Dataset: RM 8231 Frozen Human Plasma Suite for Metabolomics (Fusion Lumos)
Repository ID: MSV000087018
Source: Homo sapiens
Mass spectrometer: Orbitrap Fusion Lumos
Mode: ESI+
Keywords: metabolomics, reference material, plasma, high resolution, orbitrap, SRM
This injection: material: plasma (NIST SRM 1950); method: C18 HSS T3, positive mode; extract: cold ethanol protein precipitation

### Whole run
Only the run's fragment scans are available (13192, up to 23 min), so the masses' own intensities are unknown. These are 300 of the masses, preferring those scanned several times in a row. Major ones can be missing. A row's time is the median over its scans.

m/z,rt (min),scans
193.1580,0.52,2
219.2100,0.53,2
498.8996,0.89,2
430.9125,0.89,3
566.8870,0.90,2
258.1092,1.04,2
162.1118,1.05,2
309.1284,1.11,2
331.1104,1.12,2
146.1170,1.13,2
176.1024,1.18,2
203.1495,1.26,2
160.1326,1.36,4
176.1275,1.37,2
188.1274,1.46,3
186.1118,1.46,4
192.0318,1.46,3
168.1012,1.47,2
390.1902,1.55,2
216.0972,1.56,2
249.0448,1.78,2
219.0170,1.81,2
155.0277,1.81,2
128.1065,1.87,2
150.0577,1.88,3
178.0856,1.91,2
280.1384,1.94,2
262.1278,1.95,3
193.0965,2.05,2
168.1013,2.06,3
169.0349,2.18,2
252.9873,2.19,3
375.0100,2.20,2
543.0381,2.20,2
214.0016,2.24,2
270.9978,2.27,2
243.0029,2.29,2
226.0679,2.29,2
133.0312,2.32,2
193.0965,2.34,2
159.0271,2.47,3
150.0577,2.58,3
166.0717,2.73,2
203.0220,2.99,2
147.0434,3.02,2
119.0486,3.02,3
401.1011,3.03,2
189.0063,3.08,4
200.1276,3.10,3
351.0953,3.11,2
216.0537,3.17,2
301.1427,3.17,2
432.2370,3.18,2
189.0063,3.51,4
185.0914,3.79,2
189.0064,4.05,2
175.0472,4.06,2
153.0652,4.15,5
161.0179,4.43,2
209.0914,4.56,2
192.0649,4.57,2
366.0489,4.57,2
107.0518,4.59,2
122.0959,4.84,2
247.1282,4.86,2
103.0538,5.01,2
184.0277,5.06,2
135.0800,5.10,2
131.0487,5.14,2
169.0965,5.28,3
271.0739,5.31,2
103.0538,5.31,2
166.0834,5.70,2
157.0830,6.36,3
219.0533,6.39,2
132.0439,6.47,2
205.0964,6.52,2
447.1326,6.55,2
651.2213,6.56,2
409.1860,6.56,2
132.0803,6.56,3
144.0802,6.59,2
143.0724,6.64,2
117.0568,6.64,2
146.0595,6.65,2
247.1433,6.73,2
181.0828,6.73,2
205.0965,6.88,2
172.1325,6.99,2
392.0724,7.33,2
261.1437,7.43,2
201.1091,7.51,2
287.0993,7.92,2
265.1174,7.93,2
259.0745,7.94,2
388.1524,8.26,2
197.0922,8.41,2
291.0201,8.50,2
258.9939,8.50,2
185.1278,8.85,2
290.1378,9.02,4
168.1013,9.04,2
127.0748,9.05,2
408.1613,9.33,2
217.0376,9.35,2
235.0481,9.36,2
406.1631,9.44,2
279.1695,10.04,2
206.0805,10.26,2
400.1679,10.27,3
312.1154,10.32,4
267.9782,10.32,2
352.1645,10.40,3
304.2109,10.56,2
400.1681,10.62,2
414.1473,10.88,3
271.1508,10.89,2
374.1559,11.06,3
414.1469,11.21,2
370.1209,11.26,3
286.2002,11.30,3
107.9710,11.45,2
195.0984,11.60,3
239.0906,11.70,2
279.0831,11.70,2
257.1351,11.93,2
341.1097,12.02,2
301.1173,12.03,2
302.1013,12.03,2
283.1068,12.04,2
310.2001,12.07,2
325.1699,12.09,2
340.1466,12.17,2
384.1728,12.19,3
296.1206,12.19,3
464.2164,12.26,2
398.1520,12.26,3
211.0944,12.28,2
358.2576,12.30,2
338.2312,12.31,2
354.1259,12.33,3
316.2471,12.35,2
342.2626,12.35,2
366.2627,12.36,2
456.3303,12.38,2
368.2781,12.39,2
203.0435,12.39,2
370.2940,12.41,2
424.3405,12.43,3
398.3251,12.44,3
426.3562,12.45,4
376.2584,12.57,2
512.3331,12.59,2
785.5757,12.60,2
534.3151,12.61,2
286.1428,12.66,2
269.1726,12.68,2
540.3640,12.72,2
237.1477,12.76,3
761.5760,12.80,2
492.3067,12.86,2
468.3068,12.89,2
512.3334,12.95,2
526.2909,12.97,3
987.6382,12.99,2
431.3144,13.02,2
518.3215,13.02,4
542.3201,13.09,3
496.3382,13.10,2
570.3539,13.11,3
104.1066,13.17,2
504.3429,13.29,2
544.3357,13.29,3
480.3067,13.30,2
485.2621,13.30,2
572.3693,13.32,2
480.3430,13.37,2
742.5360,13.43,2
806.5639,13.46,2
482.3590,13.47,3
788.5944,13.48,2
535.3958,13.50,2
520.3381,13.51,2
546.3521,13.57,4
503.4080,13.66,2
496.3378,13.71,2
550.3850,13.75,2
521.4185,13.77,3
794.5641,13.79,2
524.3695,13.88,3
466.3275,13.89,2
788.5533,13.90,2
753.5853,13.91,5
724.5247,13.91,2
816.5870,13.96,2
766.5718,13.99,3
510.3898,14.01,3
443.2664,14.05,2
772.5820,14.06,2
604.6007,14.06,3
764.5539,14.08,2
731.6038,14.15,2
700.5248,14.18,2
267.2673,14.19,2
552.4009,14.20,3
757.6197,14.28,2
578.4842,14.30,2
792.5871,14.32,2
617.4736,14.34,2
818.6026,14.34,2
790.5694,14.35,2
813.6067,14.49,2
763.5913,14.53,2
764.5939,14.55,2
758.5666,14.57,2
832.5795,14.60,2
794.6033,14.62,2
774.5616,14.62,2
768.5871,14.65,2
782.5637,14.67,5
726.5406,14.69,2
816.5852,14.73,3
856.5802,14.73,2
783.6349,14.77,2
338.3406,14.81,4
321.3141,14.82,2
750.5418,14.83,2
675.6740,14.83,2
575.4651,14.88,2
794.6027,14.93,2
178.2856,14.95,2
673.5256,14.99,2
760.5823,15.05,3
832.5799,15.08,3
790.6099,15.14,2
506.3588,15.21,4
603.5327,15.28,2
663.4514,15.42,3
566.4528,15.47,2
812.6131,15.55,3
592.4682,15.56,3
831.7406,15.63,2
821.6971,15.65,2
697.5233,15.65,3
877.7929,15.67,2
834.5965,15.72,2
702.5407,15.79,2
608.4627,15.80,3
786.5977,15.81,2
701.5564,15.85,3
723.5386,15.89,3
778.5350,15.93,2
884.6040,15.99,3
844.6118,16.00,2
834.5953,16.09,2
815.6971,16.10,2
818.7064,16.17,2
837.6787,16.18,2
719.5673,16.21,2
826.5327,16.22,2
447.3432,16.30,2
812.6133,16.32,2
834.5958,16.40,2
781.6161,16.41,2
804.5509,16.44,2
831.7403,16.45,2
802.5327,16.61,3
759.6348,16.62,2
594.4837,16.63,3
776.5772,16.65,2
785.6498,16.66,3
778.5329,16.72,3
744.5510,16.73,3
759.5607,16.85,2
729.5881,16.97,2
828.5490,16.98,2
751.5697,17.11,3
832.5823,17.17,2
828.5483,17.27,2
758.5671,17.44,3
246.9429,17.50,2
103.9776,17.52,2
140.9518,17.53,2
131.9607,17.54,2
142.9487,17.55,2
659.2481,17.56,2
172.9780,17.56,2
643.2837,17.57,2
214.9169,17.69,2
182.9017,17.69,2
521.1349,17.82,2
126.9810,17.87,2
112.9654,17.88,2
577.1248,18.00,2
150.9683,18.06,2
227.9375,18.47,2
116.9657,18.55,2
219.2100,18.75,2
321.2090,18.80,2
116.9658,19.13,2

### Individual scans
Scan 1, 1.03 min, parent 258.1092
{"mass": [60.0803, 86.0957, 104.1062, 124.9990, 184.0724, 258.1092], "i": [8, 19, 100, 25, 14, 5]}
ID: Putatively Glycero-3-phosphocholine (C8H20NO6P, [M+H]+): C[N+](C)(C)CCOP(=O)([O-])OCC(O)CO. Class: Lipids and lipid-like molecules / Glycerophospholipids.
Annotated peaks: 60.0803 C3H10N+; 86.0957 C5H12N+; 104.1062 C5H14NO+; 124.9990 C2H6O4P+; 184.0724 C5H15NO4P+; 258.1092 C8H21NO6P+ (precursor)

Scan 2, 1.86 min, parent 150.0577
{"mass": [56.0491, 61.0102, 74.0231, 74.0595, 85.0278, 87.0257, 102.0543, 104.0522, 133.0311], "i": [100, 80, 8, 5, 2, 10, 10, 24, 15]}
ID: C5H11NO2S, seen as [M+H]+. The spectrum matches Methionine, OC(=O)C(N)CCSC (MSI level 2). Class: Carboxylic acids and derivatives.
Annotated peaks: 56.0491 C3H6N+; 61.0102 C2H5S+; 74.0231 C2H4NO2+; 74.0595 C3H8NO+; 85.0278 C4H5O2+; 87.0257 C4H7S+; 102.0543 C4H8NO2+; 104.0522 C4H10NS+; 133.0311 C5H9O2S+

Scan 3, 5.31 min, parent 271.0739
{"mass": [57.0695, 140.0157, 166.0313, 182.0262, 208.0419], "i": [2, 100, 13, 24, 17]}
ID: Tentatively 3-(Cystein-S-yl)paracetamol, CC(=O)Nc1ccc(O)c(SCC(N)C(=O)O)c1 or a related isomer (C11H14N2O4S, [M+H]+). Estimated probability 0.53. Class: Carboxylic acids and derivatives.
Annotated peaks: 140.0157 C6H6NOS+; 166.0313 C8H8NOS+; 182.0262 C8H8NO2S+; 208.0419 C10H10NO2S+
Chance of each structure for C11H14N2O4S [M+H]+: 3-(Cystein-S-yl)paracetamol, CC(=O)Nc1ccc(O)c(SCC(N)C(=O)O)c1 (40%); something else (60%)

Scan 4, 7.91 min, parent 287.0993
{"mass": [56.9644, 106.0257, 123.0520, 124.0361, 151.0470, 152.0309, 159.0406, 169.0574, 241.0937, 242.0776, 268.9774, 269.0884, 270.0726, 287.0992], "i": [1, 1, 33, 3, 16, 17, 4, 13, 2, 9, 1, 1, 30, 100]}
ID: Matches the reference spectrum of Phenylacetylglutamine. Formula C13H16N2O4, ion [M+Na]+, structure NC(=O)CCC(NC(=O)Cc1ccccc1)C(=O)O. (Carboxylic acids and derivatives).
Annotated peaks: 123.0520 C4H8N2NaO+; 151.0470 C5H8N2NaO2+; 152.0309 C5H7NNaO3+; 169.0574 C5H10N2NaO3+; 270.0726 C13H13NNaO4+; 287.0992 C13H16N2NaO4+ (precursor)

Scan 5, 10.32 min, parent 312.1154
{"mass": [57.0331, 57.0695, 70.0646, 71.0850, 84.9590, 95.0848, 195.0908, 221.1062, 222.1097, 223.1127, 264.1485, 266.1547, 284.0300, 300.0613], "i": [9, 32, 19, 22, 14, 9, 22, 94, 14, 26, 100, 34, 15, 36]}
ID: Tentatively 6-piperazin-1-ylbenzo[b][1,4]benzothiazepine 11-oxide, O=S1c2ccccc2N=C(N2CCNCC2)c2ccccc21 (C17H17N3OS, [M+H]+). Estimated probability 0.61.
Annotated peaks: 57.0331 C3H5O+; 57.0695 C4H9+; 70.0646 C4H8N+; 71.0850 C5H11+; 95.0848 C7H11+; 195.0908 C13H11N2+; 221.1062 C15H13N2+; 264.1485 C17H18N3+
Chance of each structure for C17H17N3OS [M+H]+: 6-piperazin-1-ylbenzo[b][1,4]benzothiazepine 11-oxide, O=S1c2ccccc2N=C(N2CCNCC2)c2ccccc21 (61%); something else (39%)

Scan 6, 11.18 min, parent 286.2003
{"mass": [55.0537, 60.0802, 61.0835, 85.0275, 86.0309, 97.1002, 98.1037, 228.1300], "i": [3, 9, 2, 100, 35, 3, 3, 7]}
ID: Lipid: CAR 8:1 (C15H27NO4, [M+H]+).
Annotated peaks: 60.0802 C3H10N+; 85.0275 C4H5O2+

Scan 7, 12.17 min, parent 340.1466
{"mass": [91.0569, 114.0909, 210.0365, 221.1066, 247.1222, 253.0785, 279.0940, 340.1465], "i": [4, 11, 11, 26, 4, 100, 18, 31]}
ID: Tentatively Quetiapine Hydroxy Impurity, OCCN1CCN(C2=Nc3ccccc3Sc3ccccc32)CC1 (C19H21N3OS, [M+H]+). Estimated probability 0.70. Class: Benzothiazepines.
Annotated peaks: 91.0569 C4H11S+; 114.0909 C6H12NO+; 210.0365 C13H8NS+; 221.1066 C15H13N2+; 247.1222 C17H15N2+; 253.0785 C15H13N2S+; 279.0940 C17H15N2S+; 340.1465 C19H22N3OS+ (precursor)
Chance of each structure for C19H21N3OS [M+H]+: Quetiapine Hydroxy Impurity, OCCN1CCN(C2=Nc3ccccc3Sc3ccccc32)CC1 (70%); [CH2-][S+]1C2=C(C=C=C2)C(N2CCN(CCO)CC2)=Nc2ccccc21 (in silico) (3%); something else (27%)

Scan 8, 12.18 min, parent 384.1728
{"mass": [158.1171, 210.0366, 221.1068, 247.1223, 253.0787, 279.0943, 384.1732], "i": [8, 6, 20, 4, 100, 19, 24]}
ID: C21H25N3O2S, seen as [M+H]+; assigned to Quetiapine, OCCOCCN1CCN(C2=Nc3ccccc3Sc3ccccc32)CC1.

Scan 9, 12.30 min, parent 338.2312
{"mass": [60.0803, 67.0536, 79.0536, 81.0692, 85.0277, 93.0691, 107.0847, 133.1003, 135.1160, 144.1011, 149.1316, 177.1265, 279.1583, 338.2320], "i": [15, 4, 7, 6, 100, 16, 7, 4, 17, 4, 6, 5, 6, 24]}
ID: CAR 12:3, C19H31NO4, [M+H]+; acylcarnitine by its class-specific fragments.
Annotated peaks: 60.0803 C3H10N+; 67.0536 C5H7+; 79.0536 C6H7+; 81.0692 C6H9+; 85.0277 C4H5O2+; 93.0691 C7H9+; 107.0847 C8H11+; 133.1003 C10H13+; 135.1160 C10H15+; 144.1011 C7H14NO2+; 149.1316 C11H17+; 177.1265 C12H17O+; 338.2320 C19H32NO4+ (precursor)

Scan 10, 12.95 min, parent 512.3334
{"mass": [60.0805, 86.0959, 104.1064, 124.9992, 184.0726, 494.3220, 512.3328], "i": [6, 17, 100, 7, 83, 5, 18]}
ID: A weak lead: LPC 16:0;O, C24H50NO8P, [M+H]+. Estimated probability 0.99.
Annotated peaks: 60.0805 C3H10N+; 86.0959 C5H12N+; 104.1064 C5H14NO+; 124.9992 C2H6O4P+; 184.0726 C5H15NO4P+; 494.3220 C24H49NO7P+; 512.3328 C24H51NO8P+ (precursor)

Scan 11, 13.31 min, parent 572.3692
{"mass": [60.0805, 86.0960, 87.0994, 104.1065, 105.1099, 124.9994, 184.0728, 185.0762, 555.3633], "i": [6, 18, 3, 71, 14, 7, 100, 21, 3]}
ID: Lipid: LPC 22:4 (C30H54NO7P, [M+H]+).
Annotated peaks: 60.0805 C3H10N+; 86.0960 C5H12N+; 104.1065 C5H14NO+; 124.9994 C2H6O4P+; 184.0728 C5H15NO4P+

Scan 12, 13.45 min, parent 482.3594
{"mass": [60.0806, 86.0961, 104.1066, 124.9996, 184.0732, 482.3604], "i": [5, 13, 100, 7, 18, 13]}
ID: C24H52NO6P, seen as [M+H]+: LPC O-16:0. Class: ether lysophosphatidylcholine.
Annotated peaks: 60.0806 C3H10N+; 86.0961 C5H12N+; 104.1066 C5H14NO+; 124.9996 C2H6O4P+; 482.3604 C24H53NO6P+ (precursor)

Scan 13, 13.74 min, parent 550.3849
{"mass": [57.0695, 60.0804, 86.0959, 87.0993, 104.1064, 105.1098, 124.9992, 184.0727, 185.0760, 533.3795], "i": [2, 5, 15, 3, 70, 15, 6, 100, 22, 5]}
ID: lysophosphatidylcholine; LPC 20:1; C28H56NO7P; [M+H]+.
Annotated peaks: 60.0804 C3H10N+; 86.0959 C5H12N+; 104.1064 C5H14NO+; 124.9992 C2H6O4P+; 184.0727 C5H15NO4P+

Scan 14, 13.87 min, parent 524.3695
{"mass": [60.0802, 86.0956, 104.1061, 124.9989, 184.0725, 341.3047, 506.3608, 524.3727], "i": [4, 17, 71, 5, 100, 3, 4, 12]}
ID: LPC 18:0, C26H54NO7P, [M+H]+; lysophosphatidylcholine by its class-specific fragments.
Annotated peaks: 60.0802 C3H10N+; 86.0956 C5H12N+; 104.1061 C5H14NO+; 124.9989 C2H6O4P+; 184.0725 C5H15NO4P+; 524.3727 C26H55NO7P+ (precursor)

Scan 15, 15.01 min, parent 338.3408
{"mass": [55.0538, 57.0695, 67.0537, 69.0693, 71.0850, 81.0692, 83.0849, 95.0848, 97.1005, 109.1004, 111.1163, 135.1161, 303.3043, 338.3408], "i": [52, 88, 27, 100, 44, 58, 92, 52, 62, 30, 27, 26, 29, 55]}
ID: C22H43NO, seen as [M+H]+: FA 22:1 amide. Belongs to fatty acid amide.
Annotated peaks: 55.0538 C4H7+; 57.0695 C4H9+; 67.0537 C5H7+; 69.0693 C5H9+; 71.0850 C5H11+; 81.0692 C6H9+; 83.0849 C6H11+; 95.0848 C7H11+; 97.1005 C7H13+; 109.1004 C8H13+; 111.1163 C8H15+; 135.1161 C10H15+; 338.3408 C22H44NO+ (precursor)

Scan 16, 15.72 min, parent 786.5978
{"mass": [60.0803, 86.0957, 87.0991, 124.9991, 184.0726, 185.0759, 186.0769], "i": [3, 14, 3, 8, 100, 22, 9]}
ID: Level 3: PC 36:2 | C44H84NO8P | [M+H]+.
Annotated peaks: 86.0957 C5H12N+; 124.9991 C2H6O4P+; 184.0726 C5H15NO4P+

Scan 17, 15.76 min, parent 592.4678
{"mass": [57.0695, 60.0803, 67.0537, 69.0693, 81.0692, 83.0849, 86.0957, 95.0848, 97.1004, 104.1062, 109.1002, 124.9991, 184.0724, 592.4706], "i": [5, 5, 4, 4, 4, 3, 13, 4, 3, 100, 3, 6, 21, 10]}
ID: [M+H]+ of C32H66NO6P. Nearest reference: LPC O-24:1; the fit is partial. Belongs to ether lysophosphatidylcholine.
Annotated peaks: 86.0957 C5H12N+; 97.1004 C7H13+; 104.1062 C5H14NO+; 124.9991 C2H6O4P+; 184.0724 C5H15NO4P+; 592.4706 C32H67NO6P+ (precursor)

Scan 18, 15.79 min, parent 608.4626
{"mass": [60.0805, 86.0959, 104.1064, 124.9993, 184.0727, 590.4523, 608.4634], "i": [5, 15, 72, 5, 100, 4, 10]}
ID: Lipid: LPC 24:0 (C32H66NO7P, [M+H]+).
Annotated peaks: 60.0805 C3H10N+; 86.0959 C5H12N+; 104.1064 C5H14NO+; 124.9993 C2H6O4P+; 184.0727 C5H15NO4P+; 608.4634 C32H67NO7P+ (precursor)

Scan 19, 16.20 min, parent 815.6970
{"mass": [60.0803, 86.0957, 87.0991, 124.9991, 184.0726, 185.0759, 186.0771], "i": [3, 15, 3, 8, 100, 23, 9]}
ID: SM 42:1;O2, C47H95N2O6P, [M+H]+; sphingomyelin by its class-specific fragments.
Annotated peaks: 86.0957 C5H12N+; 124.9991 C2H6O4P+; 184.0726 C5H15NO4P+

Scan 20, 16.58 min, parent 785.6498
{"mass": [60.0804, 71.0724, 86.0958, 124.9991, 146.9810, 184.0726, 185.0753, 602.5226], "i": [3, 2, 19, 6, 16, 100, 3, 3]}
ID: [M+H]+ of SM 40:2;O2, C45H89N2O6P. Estimated probability 0.93.
Annotated peaks: 86.0958 C5H12N+; 124.9991 C2H6O4P+; 184.0726 C5H15NO4P+

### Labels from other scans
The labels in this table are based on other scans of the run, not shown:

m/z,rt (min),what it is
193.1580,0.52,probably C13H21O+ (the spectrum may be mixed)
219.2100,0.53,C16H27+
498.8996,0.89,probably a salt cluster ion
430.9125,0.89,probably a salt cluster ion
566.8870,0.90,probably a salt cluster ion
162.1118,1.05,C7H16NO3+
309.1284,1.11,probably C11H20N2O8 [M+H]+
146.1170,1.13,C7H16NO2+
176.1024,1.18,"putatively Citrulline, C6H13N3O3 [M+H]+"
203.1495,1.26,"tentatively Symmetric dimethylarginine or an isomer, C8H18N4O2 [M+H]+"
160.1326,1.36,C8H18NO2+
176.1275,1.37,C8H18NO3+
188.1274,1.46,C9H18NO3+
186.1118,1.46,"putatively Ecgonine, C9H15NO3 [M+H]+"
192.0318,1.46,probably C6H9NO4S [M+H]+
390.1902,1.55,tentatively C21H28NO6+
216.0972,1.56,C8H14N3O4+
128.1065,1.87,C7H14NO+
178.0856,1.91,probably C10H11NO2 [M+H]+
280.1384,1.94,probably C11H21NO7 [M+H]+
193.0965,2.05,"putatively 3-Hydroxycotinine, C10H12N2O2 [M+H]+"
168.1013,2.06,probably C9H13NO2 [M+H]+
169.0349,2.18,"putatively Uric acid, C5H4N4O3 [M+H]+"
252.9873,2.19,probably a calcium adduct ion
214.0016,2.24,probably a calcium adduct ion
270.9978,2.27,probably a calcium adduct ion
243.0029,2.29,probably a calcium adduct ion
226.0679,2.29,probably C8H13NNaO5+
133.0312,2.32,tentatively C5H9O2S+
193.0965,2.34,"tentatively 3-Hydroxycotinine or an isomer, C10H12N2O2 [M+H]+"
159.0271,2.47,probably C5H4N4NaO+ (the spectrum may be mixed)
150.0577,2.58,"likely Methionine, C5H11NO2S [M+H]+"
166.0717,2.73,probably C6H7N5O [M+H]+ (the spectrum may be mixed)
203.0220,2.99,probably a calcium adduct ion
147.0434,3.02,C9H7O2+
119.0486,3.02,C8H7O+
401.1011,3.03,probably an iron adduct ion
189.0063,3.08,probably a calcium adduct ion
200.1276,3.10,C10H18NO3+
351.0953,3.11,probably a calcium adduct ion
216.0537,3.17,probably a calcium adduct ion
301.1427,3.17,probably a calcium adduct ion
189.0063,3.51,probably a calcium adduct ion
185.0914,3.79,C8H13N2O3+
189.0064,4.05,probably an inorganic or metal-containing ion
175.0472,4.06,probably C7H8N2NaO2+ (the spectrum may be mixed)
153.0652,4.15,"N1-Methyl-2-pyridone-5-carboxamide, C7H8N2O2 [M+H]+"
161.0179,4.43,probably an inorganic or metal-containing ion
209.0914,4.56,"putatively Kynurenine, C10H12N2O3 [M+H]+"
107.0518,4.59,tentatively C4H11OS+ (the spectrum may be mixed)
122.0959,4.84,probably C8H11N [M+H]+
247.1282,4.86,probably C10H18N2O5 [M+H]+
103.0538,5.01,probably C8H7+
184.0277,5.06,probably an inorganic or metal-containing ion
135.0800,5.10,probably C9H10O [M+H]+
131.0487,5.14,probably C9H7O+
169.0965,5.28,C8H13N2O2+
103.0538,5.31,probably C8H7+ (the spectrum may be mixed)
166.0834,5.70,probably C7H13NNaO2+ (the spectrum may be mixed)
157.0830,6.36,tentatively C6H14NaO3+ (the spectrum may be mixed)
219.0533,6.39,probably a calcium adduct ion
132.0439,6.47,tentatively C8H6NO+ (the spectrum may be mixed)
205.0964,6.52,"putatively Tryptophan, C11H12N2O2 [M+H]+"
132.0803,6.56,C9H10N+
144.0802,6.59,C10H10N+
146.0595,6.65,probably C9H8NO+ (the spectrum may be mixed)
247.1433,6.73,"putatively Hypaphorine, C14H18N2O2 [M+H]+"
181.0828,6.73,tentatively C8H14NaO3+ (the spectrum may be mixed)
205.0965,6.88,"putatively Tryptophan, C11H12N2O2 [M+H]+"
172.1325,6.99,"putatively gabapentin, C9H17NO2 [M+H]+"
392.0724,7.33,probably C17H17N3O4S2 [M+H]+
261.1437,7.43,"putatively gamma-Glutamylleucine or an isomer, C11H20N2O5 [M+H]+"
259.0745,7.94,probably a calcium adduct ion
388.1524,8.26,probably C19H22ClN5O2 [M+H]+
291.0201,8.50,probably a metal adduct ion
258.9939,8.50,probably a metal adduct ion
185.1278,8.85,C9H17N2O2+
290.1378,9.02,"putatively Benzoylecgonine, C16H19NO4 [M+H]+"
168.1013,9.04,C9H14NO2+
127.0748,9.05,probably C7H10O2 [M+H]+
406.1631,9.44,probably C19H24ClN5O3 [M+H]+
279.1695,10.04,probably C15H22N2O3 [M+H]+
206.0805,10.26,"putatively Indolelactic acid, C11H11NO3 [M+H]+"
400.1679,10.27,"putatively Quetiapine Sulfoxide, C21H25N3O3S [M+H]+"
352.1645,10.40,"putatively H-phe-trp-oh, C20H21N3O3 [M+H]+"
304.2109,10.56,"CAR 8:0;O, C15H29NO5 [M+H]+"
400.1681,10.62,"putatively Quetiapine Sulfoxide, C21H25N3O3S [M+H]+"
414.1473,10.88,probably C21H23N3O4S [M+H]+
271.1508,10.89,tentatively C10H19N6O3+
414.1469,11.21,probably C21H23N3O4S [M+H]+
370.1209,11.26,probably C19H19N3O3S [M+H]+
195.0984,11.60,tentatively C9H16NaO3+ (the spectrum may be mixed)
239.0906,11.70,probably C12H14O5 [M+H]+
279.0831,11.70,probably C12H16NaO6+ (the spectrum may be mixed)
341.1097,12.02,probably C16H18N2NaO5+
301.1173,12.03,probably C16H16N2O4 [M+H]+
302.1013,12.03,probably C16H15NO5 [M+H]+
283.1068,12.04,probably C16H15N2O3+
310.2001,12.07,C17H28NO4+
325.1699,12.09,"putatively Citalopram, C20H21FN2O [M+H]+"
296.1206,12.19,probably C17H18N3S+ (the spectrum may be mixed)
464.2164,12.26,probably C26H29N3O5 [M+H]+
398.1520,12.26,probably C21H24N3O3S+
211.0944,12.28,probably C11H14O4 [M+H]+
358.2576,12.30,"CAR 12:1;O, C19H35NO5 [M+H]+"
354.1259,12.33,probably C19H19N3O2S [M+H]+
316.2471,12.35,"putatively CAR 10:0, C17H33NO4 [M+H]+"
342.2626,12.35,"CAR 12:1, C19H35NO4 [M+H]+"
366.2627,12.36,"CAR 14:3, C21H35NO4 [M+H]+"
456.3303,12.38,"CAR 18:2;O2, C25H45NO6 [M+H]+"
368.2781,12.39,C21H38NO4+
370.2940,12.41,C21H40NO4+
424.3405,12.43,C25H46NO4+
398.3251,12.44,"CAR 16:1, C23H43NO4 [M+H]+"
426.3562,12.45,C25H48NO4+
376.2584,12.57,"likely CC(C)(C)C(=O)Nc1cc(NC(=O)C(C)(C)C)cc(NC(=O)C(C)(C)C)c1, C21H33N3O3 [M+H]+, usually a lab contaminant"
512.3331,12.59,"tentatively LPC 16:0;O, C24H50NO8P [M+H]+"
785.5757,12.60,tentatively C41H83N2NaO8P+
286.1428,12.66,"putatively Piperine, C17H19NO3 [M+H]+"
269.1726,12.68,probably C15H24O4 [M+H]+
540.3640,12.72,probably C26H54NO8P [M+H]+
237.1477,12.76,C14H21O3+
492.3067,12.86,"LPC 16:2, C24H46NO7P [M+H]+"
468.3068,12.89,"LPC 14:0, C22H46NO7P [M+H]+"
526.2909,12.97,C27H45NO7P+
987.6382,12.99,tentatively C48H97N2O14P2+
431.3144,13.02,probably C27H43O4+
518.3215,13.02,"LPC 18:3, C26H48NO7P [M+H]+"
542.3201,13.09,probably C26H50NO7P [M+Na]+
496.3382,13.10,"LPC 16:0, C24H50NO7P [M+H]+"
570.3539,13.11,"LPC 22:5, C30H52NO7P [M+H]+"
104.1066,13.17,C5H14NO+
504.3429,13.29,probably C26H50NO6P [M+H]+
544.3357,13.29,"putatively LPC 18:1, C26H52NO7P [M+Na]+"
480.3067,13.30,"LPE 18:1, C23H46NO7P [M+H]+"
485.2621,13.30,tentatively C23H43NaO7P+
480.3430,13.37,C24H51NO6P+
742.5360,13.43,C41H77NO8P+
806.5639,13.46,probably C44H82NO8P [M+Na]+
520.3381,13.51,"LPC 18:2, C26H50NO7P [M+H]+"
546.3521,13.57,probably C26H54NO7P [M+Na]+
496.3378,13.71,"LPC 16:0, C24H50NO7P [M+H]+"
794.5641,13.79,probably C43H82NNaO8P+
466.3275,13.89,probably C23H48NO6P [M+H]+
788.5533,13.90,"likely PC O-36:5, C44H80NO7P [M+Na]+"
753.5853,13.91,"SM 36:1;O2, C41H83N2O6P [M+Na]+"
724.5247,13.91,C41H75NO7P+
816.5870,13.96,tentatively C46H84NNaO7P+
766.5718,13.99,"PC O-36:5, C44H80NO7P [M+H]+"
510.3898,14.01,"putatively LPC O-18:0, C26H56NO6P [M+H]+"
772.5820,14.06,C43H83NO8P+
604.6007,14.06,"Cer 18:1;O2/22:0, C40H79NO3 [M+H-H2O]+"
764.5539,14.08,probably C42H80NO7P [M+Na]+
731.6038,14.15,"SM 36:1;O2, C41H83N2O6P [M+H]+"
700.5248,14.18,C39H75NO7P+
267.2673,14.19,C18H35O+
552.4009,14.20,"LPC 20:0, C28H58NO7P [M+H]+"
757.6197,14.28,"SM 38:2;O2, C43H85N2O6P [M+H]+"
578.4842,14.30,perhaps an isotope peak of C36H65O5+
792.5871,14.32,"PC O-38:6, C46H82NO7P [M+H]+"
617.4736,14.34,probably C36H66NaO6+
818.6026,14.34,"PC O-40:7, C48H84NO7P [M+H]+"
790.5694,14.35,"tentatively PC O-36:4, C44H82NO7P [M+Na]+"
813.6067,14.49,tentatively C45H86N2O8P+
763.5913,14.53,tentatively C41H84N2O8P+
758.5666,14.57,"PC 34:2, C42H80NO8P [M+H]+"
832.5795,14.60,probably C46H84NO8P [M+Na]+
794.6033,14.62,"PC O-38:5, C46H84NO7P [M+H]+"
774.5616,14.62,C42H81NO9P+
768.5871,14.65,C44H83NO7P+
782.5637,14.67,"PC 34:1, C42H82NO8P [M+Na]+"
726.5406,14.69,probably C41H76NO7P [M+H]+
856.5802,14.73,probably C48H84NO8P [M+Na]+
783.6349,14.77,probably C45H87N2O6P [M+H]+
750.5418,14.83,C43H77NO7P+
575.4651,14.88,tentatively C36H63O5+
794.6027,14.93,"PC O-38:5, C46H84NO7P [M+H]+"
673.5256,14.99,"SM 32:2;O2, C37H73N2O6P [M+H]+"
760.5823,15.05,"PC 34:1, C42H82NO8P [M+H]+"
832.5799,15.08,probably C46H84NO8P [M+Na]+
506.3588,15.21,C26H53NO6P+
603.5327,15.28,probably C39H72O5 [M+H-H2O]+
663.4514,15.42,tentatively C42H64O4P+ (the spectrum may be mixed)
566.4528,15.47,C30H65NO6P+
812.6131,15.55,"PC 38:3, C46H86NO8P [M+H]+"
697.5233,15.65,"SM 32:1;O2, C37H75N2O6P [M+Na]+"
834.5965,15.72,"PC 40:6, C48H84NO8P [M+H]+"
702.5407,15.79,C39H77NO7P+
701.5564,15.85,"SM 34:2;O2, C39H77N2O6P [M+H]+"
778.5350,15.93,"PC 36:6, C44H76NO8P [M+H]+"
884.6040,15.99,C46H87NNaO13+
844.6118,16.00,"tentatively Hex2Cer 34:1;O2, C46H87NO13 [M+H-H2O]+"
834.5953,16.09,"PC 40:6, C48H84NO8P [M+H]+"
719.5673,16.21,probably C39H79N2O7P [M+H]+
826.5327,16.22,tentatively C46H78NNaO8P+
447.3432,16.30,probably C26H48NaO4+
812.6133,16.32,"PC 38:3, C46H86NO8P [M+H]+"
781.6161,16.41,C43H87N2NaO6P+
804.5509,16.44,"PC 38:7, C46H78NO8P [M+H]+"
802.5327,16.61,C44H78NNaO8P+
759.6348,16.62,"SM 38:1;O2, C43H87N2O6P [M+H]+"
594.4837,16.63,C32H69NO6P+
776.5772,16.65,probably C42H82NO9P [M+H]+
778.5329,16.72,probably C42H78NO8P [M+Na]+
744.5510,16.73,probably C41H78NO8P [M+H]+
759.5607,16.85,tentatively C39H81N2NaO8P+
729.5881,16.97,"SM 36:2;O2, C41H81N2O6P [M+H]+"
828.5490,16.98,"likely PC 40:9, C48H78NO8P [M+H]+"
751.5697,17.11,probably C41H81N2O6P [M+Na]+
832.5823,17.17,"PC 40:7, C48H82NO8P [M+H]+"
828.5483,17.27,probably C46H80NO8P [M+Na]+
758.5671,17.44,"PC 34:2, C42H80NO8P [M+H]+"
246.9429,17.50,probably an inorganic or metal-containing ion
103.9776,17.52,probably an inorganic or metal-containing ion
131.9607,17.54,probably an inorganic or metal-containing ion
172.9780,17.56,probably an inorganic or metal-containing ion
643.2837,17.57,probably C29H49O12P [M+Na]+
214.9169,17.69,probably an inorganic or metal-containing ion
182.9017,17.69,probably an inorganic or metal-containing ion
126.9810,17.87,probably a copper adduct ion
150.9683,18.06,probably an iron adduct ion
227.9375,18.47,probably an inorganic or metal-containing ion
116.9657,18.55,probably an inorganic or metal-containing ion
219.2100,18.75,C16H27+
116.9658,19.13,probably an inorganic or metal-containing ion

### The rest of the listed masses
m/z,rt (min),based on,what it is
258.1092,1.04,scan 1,"putatively Glycero-3-phosphocholine, C8H20NO6P [M+H]+"
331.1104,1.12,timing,probably [M+Na]+ of the molecule that gives 309.1284 (C11H20N2O8)
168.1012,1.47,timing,probably [M+H-H2O]+ of the molecule that gives 186.1118 (putatively Ecgonine)
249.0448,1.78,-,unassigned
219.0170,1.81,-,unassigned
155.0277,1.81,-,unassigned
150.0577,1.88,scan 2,"putatively Methionine, C5H11NO2S [M+H]+"
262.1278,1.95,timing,probably [M+H-H2O]+ of the molecule that gives 280.1384 (C11H21NO7)
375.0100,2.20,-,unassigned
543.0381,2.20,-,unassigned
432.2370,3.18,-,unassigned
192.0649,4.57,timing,probably [M+H-NH3]+ of the molecule that gives 209.0914 (putatively Kynurenine)
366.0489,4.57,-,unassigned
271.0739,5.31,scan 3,"tentatively 3-(Cystein-S-yl)paracetamol or an isomer, C11H14N2O4S [M+H]+"
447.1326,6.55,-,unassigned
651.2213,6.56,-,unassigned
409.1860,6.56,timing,probably [2M+H]+ of the molecule that gives 205.0964 (putatively Tryptophan)
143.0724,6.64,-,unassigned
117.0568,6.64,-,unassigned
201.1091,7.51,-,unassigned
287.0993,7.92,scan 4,"putatively Phenylacetylglutamine, C13H16N2O4 [M+Na]+"
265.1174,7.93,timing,probably [M+H]+ of the molecule that gives 287.0993 (putatively Phenylacetylglutamine)
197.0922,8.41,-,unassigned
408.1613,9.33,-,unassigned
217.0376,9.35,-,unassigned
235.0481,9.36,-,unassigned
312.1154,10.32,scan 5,"tentatively 6-piperazin-1-ylbenzo[b][1,4]benzothiazepine 11-oxide, C17H17N3OS [M+H]+"
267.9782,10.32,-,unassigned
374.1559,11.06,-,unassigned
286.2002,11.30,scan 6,"CAR 8:1, C15H27NO4 [M+H]+"
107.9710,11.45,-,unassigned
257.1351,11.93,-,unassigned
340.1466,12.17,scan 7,"tentatively Quetiapine Hydroxy Impurity, C19H21N3OS [M+H]+"
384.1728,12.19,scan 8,"likely Quetiapine, C21H25N3O2S [M+H]+"
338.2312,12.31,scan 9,"CAR 12:3, C19H31NO4 [M+H]+"
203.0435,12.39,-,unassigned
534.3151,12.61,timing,probably [M+Na]+ of the molecule that gives 512.3331 (tentatively LPC 16:0;O)
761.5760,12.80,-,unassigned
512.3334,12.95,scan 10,"tentatively LPC 16:0;O, C24H50NO8P [M+H]+"
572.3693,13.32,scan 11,"LPC 22:4, C30H54NO7P [M+H]+"
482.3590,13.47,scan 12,"putatively LPC O-16:0, C24H52NO6P [M+H]+"
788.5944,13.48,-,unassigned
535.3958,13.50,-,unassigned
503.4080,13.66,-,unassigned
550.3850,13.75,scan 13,"LPC 20:1, C28H56NO7P [M+H]+"
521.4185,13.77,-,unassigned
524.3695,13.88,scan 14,"LPC 18:0, C26H54NO7P [M+H]+"
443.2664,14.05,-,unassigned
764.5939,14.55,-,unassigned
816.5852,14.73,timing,probably [M+H-H2O]+ of the molecule that gives 856.5802 (C48H84NO8P)
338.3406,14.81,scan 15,"putatively FA 22:1 amide, C22H43NO [M+H]+, usually a lab contaminant"
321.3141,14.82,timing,"probably [M+H-NH3]+ of the molecule that gives 338.3406 (putatively FA 22:1 amide), usually a lab contaminant"
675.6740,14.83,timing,"probably [2M+H]+ of the molecule that gives 338.3406 (putatively FA 22:1 amide), usually a lab contaminant"
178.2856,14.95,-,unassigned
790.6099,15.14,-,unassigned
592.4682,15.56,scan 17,"tentatively LPC O-24:1 or an isomer, C32H66NO6P [M+H]+"
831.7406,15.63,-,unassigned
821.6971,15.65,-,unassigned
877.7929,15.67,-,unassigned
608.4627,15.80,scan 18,"LPC 24:0, C32H66NO7P [M+H]+"
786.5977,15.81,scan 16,"PC 36:2, C44H84NO8P [M+H]+"
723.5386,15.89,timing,probably [M+Na]+ of the molecule that gives 701.5564 (SM 34:2;O2)
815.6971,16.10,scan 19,"SM 42:1;O2, C47H95N2O6P [M+H]+"
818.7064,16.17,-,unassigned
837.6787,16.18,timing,probably [M+Na]+ of the molecule that gives 815.6971 (SM 42:1;O2)
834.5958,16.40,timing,probably [M+Na]+ of the molecule that gives 812.6133 (PC 38:3)
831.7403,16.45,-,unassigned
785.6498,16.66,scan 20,"SM 40:2;O2, C45H89N2O6P [M+H]+"
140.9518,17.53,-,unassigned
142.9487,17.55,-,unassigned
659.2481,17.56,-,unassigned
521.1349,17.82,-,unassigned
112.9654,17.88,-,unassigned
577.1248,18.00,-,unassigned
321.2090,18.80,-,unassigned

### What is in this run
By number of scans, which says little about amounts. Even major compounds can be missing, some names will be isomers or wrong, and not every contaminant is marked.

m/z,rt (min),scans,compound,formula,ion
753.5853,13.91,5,SM 36:1;O2,C41H83N2O6P,[M+Na]+
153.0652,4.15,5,N1-Methyl-2-pyridone-5-carboxamide,C7H8N2O2,[M+H]+
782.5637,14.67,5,PC 34:1,C42H82NO8P,[M+Na]+
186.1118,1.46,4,putatively Ecgonine,C9H15NO3,[M+H]+
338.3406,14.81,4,"putatively FA 22:1 amide, usually a lab contaminant",C22H43NO,[M+H]+
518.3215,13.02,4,LPC 18:3,C26H48NO7P,[M+H]+
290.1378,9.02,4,putatively Benzoylecgonine,C16H19NO4,[M+H]+
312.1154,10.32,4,"tentatively 6-piperazin-1-ylbenzo[b][1,4]benzothiazepine 11-oxide",C17H17N3OS,[M+H]+
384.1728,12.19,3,likely Quetiapine,C21H25N3O2S,[M+H]+
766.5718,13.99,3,PC O-36:5,C44H80NO7P,[M+H]+
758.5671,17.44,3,PC 34:2,C42H80NO8P,[M+H]+
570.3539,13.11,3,LPC 22:5,C30H52NO7P,[M+H]+
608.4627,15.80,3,LPC 24:0,C32H66NO7P,[M+H]+
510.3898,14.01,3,putatively LPC O-18:0,C26H56NO6P,[M+H]+
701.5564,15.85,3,SM 34:2;O2,C39H77N2O6P,[M+H]+
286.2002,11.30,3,CAR 8:1,C15H27NO4,[M+H]+
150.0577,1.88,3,putatively Methionine,C5H11NO2S,[M+H]+
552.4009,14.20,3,LPC 20:0,C28H58NO7P,[M+H]+
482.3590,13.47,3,putatively LPC O-16:0,C24H52NO6P,[M+H]+
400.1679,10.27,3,putatively Quetiapine Sulfoxide,C21H25N3O3S,[M+H]+
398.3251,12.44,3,CAR 16:1,C23H43NO4,[M+H]+
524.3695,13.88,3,LPC 18:0,C26H54NO7P,[M+H]+
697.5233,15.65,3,SM 32:1;O2,C37H75N2O6P,[M+Na]+
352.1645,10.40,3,putatively H-phe-trp-oh,C20H21N3O3,[M+H]+
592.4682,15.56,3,tentatively LPC O-24:1 or an isomer,C32H66NO6P,[M+H]+
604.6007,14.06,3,Cer 18:1;O2/22:0,C40H79NO3,[M+H-H2O]+
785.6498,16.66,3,SM 40:2;O2,C45H89N2O6P,[M+H]+
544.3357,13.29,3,putatively LPC 18:1,C26H52NO7P,[M+Na]+
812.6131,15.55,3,PC 38:3,C46H86NO8P,[M+H]+
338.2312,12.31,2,CAR 12:3,C19H31NO4,[M+H]+
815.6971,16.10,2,SM 42:1;O2,C47H95N2O6P,[M+H]+
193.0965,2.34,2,tentatively 3-Hydroxycotinine or an isomer,C10H12N2O2,[M+H]+
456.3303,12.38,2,CAR 18:2;O2,C25H45NO6,[M+H]+
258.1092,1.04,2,putatively Glycero-3-phosphocholine,C8H20NO6P,[M+H]+
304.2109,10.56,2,CAR 8:0;O,C15H29NO5,[M+H]+
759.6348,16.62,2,SM 38:1;O2,C43H87N2O6P,[M+H]+
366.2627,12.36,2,CAR 14:3,C21H35NO4,[M+H]+
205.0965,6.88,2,putatively Tryptophan,C11H12N2O2,[M+H]+
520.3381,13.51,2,LPC 18:2,C26H50NO7P,[M+H]+
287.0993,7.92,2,putatively Phenylacetylglutamine,C13H16N2O4,[M+Na]+
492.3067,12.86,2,LPC 16:2,C24H46NO7P,[M+H]+
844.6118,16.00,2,tentatively Hex2Cer 34:1;O2,C46H87NO13,[M+H-H2O]+
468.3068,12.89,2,LPC 14:0,C22H46NO7P,[M+H]+
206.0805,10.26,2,putatively Indolelactic acid,C11H11NO3,[M+H]+
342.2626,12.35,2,CAR 12:1,C19H35NO4,[M+H]+
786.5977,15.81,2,PC 36:2,C44H84NO8P,[M+H]+
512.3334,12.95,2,tentatively LPC 16:0;O,C24H50NO8P,[M+H]+
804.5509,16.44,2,PC 38:7,C46H78NO8P,[M+H]+
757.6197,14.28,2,SM 38:2;O2,C43H85N2O6P,[M+H]+
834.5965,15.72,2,PC 40:6,C48H84NO8P,[M+H]+
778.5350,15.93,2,PC 36:6,C44H76NO8P,[M+H]+
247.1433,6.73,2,putatively Hypaphorine,C14H18N2O2,[M+H]+
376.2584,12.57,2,"likely CC(C)(C)C(=O)Nc1cc(NC(=O)C(C)(C)C)cc(NC(=O)C(C)(C)C)c1, usually a lab contaminant",C21H33N3O3,[M+H]+
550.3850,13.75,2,LPC 20:1,C28H56NO7P,[M+H]+
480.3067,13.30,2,LPE 18:1,C23H46NO7P,[M+H]+
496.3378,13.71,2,LPC 16:0,C24H50NO7P,[M+H]+
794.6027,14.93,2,PC O-38:5,C46H84NO7P,[M+H]+
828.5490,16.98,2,likely PC 40:9,C48H78NO8P,[M+H]+
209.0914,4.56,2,putatively Kynurenine,C10H12N2O3,[M+H]+
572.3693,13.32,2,LPC 22:4,C30H54NO7P,[M+H]+
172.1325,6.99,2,putatively gabapentin,C9H17NO2,[M+H]+
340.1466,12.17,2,tentatively Quetiapine Hydroxy Impurity,C19H21N3OS,[M+H]+
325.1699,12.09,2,putatively Citalopram,C20H21FN2O,[M+H]+
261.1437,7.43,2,putatively gamma-Glutamylleucine or an isomer,C11H20N2O5,[M+H]+
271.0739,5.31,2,tentatively 3-(Cystein-S-yl)paracetamol or an isomer,C11H14N2O4S,[M+H]+
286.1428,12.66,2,putatively Piperine,C17H19NO3,[M+H]+
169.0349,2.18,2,putatively Uric acid,C5H4N4O3,[M+H]+
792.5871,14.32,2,PC O-38:6,C46H82NO7P,[M+H]+
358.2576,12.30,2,CAR 12:1;O,C19H35NO5,[M+H]+
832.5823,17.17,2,PC 40:7,C48H82NO8P,[M+H]+